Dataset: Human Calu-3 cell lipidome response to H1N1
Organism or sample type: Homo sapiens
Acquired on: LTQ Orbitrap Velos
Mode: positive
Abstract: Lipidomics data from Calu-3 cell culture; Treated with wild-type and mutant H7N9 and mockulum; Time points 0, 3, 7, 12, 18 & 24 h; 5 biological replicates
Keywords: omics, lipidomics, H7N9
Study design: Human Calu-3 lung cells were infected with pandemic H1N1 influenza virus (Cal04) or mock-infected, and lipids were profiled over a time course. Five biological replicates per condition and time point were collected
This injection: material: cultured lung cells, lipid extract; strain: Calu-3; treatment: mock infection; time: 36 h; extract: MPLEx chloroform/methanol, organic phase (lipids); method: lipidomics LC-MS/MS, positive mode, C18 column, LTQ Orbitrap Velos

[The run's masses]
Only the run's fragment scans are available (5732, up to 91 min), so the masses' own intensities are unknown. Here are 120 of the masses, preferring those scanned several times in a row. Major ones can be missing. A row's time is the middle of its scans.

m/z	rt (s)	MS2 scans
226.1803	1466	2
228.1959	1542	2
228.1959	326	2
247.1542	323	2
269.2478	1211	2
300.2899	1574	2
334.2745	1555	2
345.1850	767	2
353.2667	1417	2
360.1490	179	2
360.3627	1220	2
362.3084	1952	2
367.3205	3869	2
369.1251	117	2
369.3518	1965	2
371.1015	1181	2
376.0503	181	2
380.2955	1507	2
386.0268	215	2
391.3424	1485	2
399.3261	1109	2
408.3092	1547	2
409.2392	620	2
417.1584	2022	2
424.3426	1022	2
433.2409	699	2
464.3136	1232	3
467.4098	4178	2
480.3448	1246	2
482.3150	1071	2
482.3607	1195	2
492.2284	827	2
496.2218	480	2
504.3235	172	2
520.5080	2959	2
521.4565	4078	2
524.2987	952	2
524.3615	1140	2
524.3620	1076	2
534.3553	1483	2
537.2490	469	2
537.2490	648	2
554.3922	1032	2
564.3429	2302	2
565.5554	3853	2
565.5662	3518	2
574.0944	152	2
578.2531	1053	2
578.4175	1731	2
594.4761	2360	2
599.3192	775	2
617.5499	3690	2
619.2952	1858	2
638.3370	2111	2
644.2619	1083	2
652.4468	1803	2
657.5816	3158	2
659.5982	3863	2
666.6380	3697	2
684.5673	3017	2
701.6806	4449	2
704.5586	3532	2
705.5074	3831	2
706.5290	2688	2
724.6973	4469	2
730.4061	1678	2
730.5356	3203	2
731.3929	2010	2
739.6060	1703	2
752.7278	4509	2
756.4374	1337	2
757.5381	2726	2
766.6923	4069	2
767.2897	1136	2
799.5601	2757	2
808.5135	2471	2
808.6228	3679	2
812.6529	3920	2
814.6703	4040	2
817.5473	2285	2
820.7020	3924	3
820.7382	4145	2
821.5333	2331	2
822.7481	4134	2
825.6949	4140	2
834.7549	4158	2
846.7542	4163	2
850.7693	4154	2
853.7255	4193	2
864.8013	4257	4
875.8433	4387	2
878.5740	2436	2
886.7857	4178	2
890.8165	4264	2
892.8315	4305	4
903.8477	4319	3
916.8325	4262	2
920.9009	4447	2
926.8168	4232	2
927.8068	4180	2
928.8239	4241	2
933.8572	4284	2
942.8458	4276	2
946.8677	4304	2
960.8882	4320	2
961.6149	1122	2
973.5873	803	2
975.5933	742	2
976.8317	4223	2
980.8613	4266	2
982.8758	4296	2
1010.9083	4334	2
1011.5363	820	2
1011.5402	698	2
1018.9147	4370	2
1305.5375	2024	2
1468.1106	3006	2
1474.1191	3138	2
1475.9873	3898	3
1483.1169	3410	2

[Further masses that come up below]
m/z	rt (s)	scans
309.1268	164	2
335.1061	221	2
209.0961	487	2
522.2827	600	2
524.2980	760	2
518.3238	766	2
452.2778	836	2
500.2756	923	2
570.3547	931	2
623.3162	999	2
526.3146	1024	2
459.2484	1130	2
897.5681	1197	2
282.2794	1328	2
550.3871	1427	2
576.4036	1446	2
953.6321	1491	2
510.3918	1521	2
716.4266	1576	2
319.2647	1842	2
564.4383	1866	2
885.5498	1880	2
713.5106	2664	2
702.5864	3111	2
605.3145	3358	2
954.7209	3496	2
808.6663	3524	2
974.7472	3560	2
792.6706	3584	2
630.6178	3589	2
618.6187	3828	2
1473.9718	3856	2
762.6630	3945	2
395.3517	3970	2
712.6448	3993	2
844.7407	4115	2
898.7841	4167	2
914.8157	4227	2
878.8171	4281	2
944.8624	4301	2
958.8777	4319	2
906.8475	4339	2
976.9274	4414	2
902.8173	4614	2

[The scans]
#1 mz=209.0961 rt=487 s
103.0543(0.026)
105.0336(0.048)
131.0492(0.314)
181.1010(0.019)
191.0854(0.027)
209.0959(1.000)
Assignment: [M+H]+ of Chalcone (C15H12O); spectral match. O=C(C=Cc1ccccc1)c1ccccc1. Class: Phenylpropanoids and polyketides > Linear 1,3-diarylpropanoids.
Peak assignments:
- 103.0543 C8H7+ from *C=Cc1ccccc1
- 105.0336 C7H5O+ benzoyl
- 131.0492 C9H7O+ loss of C6H6
- 181.1010 C14H13+ loss of CO
- 191.0854 C15H11+ loss of H2O
- 209.0959 C15H13O+ precursor

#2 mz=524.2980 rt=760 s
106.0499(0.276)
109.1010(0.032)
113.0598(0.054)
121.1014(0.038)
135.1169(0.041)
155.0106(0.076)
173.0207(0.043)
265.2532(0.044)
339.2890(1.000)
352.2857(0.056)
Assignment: [M+H]+ of LPS 18:1, C24H46NO9P. Confidence 0.97.
Peak assignments:
- 106.0499 C3H8NO3+
- 113.0598 C6H9O2+
- 135.1169 C10H15+
- 155.0106 C3H8O5P+
- 173.0207 C3H10O6P+
- 265.2532 C18H33O+
- 339.2890 C21H39O3+
- 352.2857 C21H38NO3+

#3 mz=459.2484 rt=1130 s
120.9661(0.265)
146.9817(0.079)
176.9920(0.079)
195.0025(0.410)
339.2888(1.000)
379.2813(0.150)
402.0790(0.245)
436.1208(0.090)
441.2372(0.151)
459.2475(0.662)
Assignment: C21H41O7P, [M+Na]+: LPA 18:1 or an isomer (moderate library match). Double-bond position and branching are not determined. (lysophosphatidic acid).
Peak assignments:
- 146.9817 C2H5NaO4P+
- 176.9920 C3H7NaO5P+
- 195.0025 C3H9NaO6P+
- 379.2813 C21H40NaO4+ loss of HPO3
- 441.2372 C21H39NaO6P+ loss of H2O
- 459.2475 C21H41NaO7P+ precursor

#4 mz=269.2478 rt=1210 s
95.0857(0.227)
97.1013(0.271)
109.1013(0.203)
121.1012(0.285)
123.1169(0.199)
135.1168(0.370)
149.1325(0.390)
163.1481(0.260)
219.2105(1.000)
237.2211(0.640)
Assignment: A weak lead: FA 16:1 methyl ester, C17H32O2, [M+H]+. Confidence 0.55.
Peak assignments:
- 95.0857 C7H11+
- 97.1013 C7H13+
- 109.1013 C8H13+
- 121.1012 C9H13+
- 123.1169 C9H15+
- 135.1168 C10H15+
- 219.2105 C16H27+
- 237.2211 C16H29O+ loss of CH4O

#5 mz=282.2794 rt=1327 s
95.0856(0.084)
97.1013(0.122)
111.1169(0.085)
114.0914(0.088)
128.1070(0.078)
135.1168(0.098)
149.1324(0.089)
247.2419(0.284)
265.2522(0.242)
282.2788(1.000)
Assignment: Lipid FA 18:1 amide (C18H35NO, [M+H]+), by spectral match. Class: fatty acid amide.
Peak assignments:
- 95.0856 C7H11+
- 97.1013 C7H13+
- 111.1169 C8H15+
- 114.0914 C6H12NO+
- 128.1070 C7H14NO+
- 135.1168 C10H15+
- 149.1324 C11H17+
- 247.2419 C18H31+ loss of H2O + NH3
- 265.2522 C18H33O+ loss of NH3
- 282.2788 C18H36NO+ precursor

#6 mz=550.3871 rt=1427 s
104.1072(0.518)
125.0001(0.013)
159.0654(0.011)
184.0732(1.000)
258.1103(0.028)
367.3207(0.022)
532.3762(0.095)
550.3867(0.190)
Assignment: LPC 20:1, C28H56NO7P, [M+H]+; lysophosphatidylcholine by its class-specific fragments. The chain is known only by its carbons and double bonds.
Peak assignments:
- 104.1072 C5H14NO+
- 184.0732 C5H15NO4P+
- 532.3762 C28H55NO6P+ loss of H2O
- 550.3867 C28H57NO7P+ precursor

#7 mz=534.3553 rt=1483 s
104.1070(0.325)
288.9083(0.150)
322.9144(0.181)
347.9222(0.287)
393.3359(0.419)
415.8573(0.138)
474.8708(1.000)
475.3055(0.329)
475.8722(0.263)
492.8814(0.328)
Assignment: Lipid: LPE 22:2 (C27H52NO7P, [M+H]+).
Peak assignments:
- 393.3359 C25H45O3+

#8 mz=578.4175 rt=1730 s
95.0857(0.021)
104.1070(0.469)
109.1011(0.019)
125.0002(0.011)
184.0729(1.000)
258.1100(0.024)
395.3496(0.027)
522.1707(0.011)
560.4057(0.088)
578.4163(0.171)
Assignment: Level 3: LPC 22:1 | C30H60NO7P | [M+H]+.
Peak assignments:
- 104.1070 C5H14NO+
- 184.0729 C5H15NO4P+
- 560.4057 C30H59NO6P+ loss of H2O
- 578.4163 C30H61NO7P+ precursor

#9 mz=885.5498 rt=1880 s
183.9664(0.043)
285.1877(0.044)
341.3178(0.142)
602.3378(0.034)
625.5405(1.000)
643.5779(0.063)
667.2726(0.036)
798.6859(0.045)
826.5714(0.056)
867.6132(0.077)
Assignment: A weak lead: PI 38:5, C47H81O13P, [M+H]+. A better scan would help confirm this. Confidence 0.52.
Peak assignments:
- 625.5405 C38H73O6+

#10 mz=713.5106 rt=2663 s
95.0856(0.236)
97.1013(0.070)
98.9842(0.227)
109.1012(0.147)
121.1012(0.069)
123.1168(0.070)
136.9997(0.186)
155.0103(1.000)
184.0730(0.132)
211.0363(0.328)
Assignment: A weak lead: PA 37:3, C40H73O8P, [M+H]+. Confidence 0.52.
Peak assignments:
- 95.0856 C7H11+
- 97.1013 C7H13+
- 98.9842 H4O4P+
- 109.1012 C8H13+
- 121.1012 C9H13+
- 123.1168 C9H15+
- 136.9997 C3H6O4P+
- 155.0103 C3H8O5P+
- 211.0363 C6H12O6P+

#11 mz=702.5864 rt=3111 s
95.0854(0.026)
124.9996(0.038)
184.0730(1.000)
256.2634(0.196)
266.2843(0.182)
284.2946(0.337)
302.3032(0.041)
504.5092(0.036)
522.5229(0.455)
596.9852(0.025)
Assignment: HexCer 34:0;O2, C40H79NO8, [M+H]+ (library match). Only the total of carbons and double bonds is known. Belongs to hexosylceramide.
Peak assignments:
- 95.0854 C7H11+
- 256.2634 C16H34NO+
- 266.2843 C18H36N+
- 284.2946 C18H38NO+
- 522.5229 C34H68NO2+

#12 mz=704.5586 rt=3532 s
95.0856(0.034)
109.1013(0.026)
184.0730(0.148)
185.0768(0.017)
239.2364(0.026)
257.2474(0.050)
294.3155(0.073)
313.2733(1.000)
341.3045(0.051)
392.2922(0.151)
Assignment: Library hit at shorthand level: PE O-34:1 | C39H78NO7P | [M+H]+. Only the total of carbons and double bonds is known. (ether phosphatidylethanolamine).
Peak assignments:
- 95.0856 C7H11+
- 109.1013 C8H13+
- 184.0730 C5H15NO4P+
- 239.2364 C16H31O+
- 257.2474 C16H33O2+
- 294.3155 C20H40N+
- 313.2733 C19H37O3+
- 341.3045 C21H41O3+
- 392.2922 C20H43NO4P+

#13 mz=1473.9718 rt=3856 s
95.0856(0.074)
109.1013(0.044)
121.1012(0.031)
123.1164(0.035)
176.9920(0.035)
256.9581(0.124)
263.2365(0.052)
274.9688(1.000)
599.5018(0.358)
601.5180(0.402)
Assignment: A weak lead: CL 72:7, C81H144O17P2, [M+Na]+. A better scan would help confirm this. Confidence 0.69.
Peak assignments:
- 95.0856 C7H11+
- 109.1013 C8H13+
- 256.9581 C3H8NaO8P2+
- 263.2365 C18H31O+
- 274.9688 C3H10NaO9P2+

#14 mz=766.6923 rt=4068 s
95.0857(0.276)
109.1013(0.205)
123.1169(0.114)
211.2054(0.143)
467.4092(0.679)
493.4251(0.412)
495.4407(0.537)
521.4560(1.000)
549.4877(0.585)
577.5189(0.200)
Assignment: triacylglycerol; TG 44:1; C47H88O6; [M+NH4]+.
Peak assignments:
- 95.0857 C7H11+
- 109.1013 C8H13+
- 123.1169 C9H15+
- 211.2054 C14H27O+
- 467.4092 C29H55O4+
- 493.4251 C31H57O4+
- 495.4407 C31H59O4+
- 521.4560 C33H61O4+
- 549.4877 C35H65O4+
- 577.5189 C37H69O4+

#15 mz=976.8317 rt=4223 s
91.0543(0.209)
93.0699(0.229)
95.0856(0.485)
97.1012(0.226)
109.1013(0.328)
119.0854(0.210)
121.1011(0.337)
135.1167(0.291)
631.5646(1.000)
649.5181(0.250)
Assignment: Level 3: TG 60:8 | C63H106O6 | [M+NH4]+.
Peak assignments:
- 91.0543 C7H7+
- 93.0699 C7H9+
- 95.0856 C7H11+
- 97.1012 C7H13+
- 109.1013 C8H13+
- 119.0854 C9H11+
- 121.1011 C9H13+
- 135.1167 C10H15+
- 631.5646 C41H75O4+
- 649.5181 C43H69O4+

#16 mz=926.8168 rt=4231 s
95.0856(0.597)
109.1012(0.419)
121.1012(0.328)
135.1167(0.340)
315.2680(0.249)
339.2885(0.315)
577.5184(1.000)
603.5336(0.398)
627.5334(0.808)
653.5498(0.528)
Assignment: [M+NH4]+ of TG 56:5, C59H104O6 (rule-based lipid annotation).
Peak assignments:
- 95.0856 C7H11+
- 109.1012 C8H13+
- 121.1012 C9H13+
- 135.1167 C10H15+
- 315.2680 C22H35O+
- 339.2885 C21H39O3+
- 577.5184 C37H69O4+
- 603.5336 C39H71O4+
- 627.5334 C41H71O4+
- 653.5498 C43H73O4+

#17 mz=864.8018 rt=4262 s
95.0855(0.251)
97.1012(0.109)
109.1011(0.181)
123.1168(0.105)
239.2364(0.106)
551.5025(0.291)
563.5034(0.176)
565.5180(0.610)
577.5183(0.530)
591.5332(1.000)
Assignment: Level 3: TG 51:1 | C54H102O6 | [M+NH4]+.
Peak assignments:
- 95.0855 C7H11+
- 97.1012 C7H13+
- 109.1011 C8H13+
- 123.1168 C9H15+
- 239.2364 C16H31O+
- 551.5025 C35H67O4+
- 563.5034 C36H67O4+
- 565.5180 C36H69O4+
- 577.5183 C37H69O4+
- 591.5332 C38H71O4+

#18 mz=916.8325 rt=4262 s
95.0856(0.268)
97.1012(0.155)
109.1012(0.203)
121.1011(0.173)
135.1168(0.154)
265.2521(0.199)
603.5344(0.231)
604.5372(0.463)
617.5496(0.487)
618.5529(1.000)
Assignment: Level 3: TG 55:3 | C58H106O6 | [M+NH4]+.
Peak assignments:
- 95.0856 C7H11+
- 97.1012 C7H13+
- 109.1012 C8H13+
- 121.1011 C9H13+
- 135.1168 C10H15+
- 265.2521 C18H33O+
- 603.5344 C39H71O4+
- 617.5496 C40H73O4+

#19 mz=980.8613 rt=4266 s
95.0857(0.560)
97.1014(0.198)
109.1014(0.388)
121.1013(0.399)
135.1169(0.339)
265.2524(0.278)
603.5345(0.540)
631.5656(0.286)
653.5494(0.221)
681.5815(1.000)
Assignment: Lipid: TG 60:6 (C63H110O6, [M+NH4]+).
Peak assignments:
- 95.0857 C7H11+
- 97.1014 C7H13+
- 109.1014 C8H13+
- 121.1013 C9H13+
- 135.1169 C10H15+
- 265.2524 C18H33O+
- 603.5345 C39H71O4+
- 631.5656 C41H75O4+
- 653.5494 C43H73O4+
- 681.5815 C45H77O4+

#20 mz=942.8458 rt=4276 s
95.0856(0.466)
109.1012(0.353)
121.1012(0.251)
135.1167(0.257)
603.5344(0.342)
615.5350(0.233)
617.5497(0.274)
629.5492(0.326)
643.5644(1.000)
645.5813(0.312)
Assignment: [M+NH4]+ of TG 57:4, C60H108O6 (rule-based lipid annotation). Sum composition; the individual chains are not resolved.
Peak assignments:
- 95.0856 C7H11+
- 109.1012 C8H13+
- 121.1012 C9H13+
- 135.1167 C10H15+
- 603.5344 C39H71O4+
- 615.5350 C40H71O4+
- 617.5497 C40H73O4+
- 629.5492 C41H73O4+
- 643.5644 C42H75O4+
- 645.5813 C42H77O4+

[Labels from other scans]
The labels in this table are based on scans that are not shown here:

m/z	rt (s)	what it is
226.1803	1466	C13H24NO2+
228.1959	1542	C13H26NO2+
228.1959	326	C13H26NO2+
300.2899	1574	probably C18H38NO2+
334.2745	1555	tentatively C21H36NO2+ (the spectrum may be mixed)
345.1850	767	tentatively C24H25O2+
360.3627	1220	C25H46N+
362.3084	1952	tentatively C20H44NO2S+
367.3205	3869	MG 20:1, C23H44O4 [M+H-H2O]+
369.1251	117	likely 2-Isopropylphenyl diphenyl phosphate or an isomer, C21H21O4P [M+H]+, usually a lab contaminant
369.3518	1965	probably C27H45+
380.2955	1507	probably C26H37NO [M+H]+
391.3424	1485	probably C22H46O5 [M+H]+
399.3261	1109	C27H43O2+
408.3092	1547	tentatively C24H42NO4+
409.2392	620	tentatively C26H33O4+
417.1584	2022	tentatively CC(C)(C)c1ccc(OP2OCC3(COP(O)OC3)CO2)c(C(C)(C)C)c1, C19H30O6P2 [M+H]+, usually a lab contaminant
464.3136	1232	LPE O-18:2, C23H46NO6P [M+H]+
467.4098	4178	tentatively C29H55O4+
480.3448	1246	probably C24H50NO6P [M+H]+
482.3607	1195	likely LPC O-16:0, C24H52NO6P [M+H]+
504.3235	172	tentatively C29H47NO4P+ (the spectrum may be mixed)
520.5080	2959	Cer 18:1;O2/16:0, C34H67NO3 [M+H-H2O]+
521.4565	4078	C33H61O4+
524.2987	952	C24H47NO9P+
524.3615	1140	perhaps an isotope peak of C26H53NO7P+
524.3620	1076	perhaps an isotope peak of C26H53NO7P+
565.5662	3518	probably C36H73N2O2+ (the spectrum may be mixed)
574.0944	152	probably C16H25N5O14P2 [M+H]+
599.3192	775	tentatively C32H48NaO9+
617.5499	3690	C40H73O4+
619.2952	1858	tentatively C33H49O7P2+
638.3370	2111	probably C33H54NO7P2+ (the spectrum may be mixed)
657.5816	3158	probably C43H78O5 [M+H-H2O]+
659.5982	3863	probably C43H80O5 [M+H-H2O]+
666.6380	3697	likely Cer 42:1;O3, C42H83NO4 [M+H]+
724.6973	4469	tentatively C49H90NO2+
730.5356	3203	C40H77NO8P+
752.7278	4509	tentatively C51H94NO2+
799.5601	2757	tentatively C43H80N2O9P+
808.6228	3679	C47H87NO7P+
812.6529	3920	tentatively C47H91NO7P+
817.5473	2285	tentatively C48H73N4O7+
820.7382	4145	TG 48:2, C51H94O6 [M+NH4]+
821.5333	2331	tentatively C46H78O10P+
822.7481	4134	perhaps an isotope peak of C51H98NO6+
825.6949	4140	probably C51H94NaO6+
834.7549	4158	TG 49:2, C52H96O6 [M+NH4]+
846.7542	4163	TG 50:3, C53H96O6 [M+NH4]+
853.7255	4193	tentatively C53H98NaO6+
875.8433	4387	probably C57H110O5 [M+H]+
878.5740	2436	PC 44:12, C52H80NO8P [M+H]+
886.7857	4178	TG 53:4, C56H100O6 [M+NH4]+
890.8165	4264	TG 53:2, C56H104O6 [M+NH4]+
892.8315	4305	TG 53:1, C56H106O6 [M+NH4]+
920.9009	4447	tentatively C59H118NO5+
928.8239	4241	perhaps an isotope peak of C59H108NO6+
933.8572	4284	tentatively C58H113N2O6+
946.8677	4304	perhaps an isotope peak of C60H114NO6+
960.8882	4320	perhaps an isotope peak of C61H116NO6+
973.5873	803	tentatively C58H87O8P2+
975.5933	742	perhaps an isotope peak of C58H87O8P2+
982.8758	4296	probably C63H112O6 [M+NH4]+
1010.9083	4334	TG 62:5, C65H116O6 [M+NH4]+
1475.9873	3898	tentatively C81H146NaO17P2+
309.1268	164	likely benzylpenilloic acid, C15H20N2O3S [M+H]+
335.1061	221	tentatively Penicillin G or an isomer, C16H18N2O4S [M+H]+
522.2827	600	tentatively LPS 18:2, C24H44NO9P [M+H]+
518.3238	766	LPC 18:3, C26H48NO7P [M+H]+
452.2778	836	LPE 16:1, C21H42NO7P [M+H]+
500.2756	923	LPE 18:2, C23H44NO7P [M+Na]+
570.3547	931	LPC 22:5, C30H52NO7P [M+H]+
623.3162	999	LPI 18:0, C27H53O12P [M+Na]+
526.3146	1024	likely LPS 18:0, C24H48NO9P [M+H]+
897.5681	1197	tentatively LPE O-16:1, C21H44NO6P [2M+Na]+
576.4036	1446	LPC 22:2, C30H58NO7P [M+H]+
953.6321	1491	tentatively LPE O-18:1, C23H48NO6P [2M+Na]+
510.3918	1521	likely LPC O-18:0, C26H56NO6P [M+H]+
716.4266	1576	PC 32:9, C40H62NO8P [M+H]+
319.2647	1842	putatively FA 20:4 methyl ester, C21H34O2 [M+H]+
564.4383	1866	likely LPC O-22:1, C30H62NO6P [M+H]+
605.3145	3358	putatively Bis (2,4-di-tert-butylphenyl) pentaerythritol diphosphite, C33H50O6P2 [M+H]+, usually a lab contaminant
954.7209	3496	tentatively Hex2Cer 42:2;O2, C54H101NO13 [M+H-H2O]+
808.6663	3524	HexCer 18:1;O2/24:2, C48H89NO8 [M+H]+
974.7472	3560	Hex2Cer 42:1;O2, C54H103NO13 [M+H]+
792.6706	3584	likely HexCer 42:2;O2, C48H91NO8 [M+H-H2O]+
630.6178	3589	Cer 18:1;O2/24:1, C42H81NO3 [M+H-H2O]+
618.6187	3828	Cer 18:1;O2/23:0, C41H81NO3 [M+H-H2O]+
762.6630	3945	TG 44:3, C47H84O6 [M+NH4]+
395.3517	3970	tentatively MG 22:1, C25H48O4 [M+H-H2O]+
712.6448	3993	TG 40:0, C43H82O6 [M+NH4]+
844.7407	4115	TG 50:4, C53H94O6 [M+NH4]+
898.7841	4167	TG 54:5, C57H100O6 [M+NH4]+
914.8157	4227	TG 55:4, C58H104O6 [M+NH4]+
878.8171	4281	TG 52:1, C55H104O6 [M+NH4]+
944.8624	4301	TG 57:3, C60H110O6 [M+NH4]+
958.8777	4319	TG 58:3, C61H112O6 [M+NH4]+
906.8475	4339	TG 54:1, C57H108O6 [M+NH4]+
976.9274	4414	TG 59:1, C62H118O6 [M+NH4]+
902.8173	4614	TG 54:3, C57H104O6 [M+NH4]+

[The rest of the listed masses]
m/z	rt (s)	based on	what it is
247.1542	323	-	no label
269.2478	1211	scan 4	tentatively FA 16:1 methyl ester, C17H32O2 [M+H]+
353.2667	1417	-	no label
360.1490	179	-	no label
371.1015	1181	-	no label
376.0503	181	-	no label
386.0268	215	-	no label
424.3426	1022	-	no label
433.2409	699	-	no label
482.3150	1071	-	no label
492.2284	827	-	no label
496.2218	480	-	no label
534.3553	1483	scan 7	LPE 22:2, C27H52NO7P [M+H]+
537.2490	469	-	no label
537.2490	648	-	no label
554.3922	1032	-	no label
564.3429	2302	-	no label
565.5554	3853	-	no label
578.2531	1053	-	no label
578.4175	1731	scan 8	LPC 22:1, C30H60NO7P [M+H]+
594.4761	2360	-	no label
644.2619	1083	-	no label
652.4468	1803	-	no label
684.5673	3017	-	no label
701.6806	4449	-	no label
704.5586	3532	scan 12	putatively PE O-34:1, C39H78NO7P [M+H]+
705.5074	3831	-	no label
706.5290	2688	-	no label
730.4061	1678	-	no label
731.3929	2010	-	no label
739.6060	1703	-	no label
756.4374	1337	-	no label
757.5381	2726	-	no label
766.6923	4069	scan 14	TG 44:1, C47H88O6 [M+NH4]+
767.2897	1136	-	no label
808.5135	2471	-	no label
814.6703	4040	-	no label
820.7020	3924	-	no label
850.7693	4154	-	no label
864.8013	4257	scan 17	TG 51:1, C54H102O6 [M+NH4]+
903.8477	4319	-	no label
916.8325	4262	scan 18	TG 55:3, C58H106O6 [M+NH4]+
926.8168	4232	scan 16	TG 56:5, C59H104O6 [M+NH4]+
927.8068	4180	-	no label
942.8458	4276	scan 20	TG 57:4, C60H108O6 [M+NH4]+
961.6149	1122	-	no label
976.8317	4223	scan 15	TG 60:8, C63H106O6 [M+NH4]+
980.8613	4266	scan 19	TG 60:6, C63H110O6 [M+NH4]+
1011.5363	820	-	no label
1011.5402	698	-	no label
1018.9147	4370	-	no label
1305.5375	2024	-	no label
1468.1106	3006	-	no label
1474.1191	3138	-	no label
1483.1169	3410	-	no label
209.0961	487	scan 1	putatively Chalcone, C15H12O [M+H]+
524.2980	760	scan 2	LPS 18:1, C24H46NO9P [M+H]+
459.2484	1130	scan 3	tentatively LPA 18:1 or an isomer, C21H41O7P [M+Na]+
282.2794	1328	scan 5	putatively FA 18:1 amide, C18H35NO [M+H]+, usually a lab contaminant
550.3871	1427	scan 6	LPC 20:1, C28H56NO7P [M+H]+
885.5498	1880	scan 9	tentatively PI 38:5, C47H81O13P [M+H]+
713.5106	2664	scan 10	tentatively PA 37:3, C40H73O8P [M+H]+
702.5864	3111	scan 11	putatively HexCer 34:0;O2, C40H79NO8 [M+H]+
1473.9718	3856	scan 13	tentatively CL 72:7, C81H144O17P2 [M+Na]+

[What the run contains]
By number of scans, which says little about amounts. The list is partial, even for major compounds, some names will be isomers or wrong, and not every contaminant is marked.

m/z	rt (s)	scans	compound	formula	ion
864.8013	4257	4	TG 51:1	C54H102O6	[M+NH4]+
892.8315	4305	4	TG 53:1	C56H106O6	[M+NH4]+
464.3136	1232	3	LPE O-18:2	C23H46NO6P	[M+H]+
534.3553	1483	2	LPE 22:2	C27H52NO7P	[M+H]+
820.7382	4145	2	TG 48:2	C51H94O6	[M+NH4]+
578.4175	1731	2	LPC 22:1	C30H60NO7P	[M+H]+
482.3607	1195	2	likely LPC O-16:0	C24H52NO6P	[M+H]+
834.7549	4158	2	TG 49:2	C52H96O6	[M+NH4]+
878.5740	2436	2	PC 44:12	C52H80NO8P	[M+H]+
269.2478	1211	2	tentatively FA 16:1 methyl ester	C17H32O2	[M+H]+
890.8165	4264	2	TG 53:2	C56H104O6	[M+NH4]+
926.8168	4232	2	TG 56:5	C59H104O6	[M+NH4]+
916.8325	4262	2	TG 55:3	C58H106O6	[M+NH4]+
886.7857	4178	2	TG 53:4	C56H100O6	[M+NH4]+
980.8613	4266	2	TG 60:6	C63H110O6	[M+NH4]+
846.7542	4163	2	TG 50:3	C53H96O6	[M+NH4]+
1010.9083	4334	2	TG 62:5	C65H116O6	[M+NH4]+
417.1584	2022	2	tentatively CC(C)(C)c1ccc(OP2OCC3(COP(O)OC3)CO2)c(C(C)(C)C)c1, usually a lab contaminant	C19H30O6P2	[M+H]+
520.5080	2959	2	Cer 18:1;O2/16:0	C34H67NO3	[M+H-H2O]+
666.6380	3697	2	likely Cer 42:1;O3	C42H83NO4	[M+H]+
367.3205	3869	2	MG 20:1	C23H44O4	[M+H-H2O]+
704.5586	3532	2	putatively PE O-34:1	C39H78NO7P	[M+H]+
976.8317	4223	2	TG 60:8	C63H106O6	[M+NH4]+
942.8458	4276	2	TG 57:4	C60H108O6	[M+NH4]+
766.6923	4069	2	TG 44:1	C47H88O6	[M+NH4]+
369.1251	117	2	likely 2-Isopropylphenyl diphenyl phosphate or an isomer, usually a lab contaminant	C21H21O4P	[M+H]+
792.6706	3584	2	likely HexCer 42:2;O2	C48H91NO8	[M+H-H2O]+
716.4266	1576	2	PC 32:9	C40H62NO8P	[M+H]+
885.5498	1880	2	tentatively PI 38:5	C47H81O13P	[M+H]+
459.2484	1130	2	tentatively LPA 18:1 or an isomer	C21H41O7P	[M+Na]+
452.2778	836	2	LPE 16:1	C21H42NO7P	[M+H]+
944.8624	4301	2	TG 57:3	C60H110O6	[M+NH4]+
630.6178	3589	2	Cer 18:1;O2/24:1	C42H81NO3	[M+H-H2O]+
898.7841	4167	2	TG 54:5	C57H100O6	[M+NH4]+
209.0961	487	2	putatively Chalcone	C15H12O	[M+H]+
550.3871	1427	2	LPC 20:1	C28H56NO7P	[M+H]+
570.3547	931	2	LPC 22:5	C30H52NO7P	[M+H]+
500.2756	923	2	LPE 18:2	C23H44NO7P	[M+Na]+
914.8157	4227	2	TG 55:4	C58H104O6	[M+NH4]+
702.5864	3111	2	putatively HexCer 34:0;O2	C40H79NO8	[M+H]+
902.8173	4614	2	TG 54:3	C57H104O6	[M+NH4]+
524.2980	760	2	LPS 18:1	C24H46NO9P	[M+H]+
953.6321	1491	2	tentatively LPE O-18:1	C23H48NO6P	[2M+Na]+
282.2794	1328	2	putatively FA 18:1 amide, usually a lab contaminant	C18H35NO	[M+H]+
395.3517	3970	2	tentatively MG 22:1	C25H48O4	[M+H-H2O]+
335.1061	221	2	tentatively Penicillin G or an isomer	C16H18N2O4S	[M+H]+
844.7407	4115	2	TG 50:4	C53H94O6	[M+NH4]+
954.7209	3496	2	tentatively Hex2Cer 42:2;O2	C54H101NO13	[M+H-H2O]+
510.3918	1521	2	likely LPC O-18:0	C26H56NO6P	[M+H]+
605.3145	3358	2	putatively Bis (2,4-di-tert-butylphenyl) pentaerythritol diphosphite, usually a lab contaminant	C33H50O6P2	[M+H]+
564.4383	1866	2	likely LPC O-22:1	C30H62NO6P	[M+H]+
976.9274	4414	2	TG 59:1	C62H118O6	[M+NH4]+
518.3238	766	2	LPC 18:3	C26H48NO7P	[M+H]+
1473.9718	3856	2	tentatively CL 72:7	C81H144O17P2	[M+Na]+
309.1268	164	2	likely benzylpenilloic acid	C15H20N2O3S	[M+H]+
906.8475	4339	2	TG 54:1	C57H108O6	[M+NH4]+
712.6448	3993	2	TG 40:0	C43H82O6	[M+NH4]+
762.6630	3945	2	TG 44:3	C47H84O6	[M+NH4]+
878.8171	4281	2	TG 52:1	C55H104O6	[M+NH4]+
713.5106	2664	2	tentatively PA 37:3	C40H73O8P	[M+H]+
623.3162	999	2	LPI 18:0	C27H53O12P	[M+Na]+
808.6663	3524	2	HexCer 18:1;O2/24:2	C48H89NO8	[M+H]+
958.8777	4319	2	TG 58:3	C61H112O6	[M+NH4]+
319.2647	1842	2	putatively FA 20:4 methyl ester	C21H34O2	[M+H]+
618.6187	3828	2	Cer 18:1;O2/23:0	C41H81NO3	[M+H-H2O]+
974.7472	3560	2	Hex2Cer 42:1;O2	C54H103NO13	[M+H]+
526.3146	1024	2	likely LPS 18:0	C24H48NO9P	[M+H]+
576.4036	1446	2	LPC 22:2	C30H58NO7P	[M+H]+
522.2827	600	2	tentatively LPS 18:2	C24H44NO9P	[M+H]+
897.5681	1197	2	tentatively LPE O-16:1	C21H44NO6P	[2M+Na]+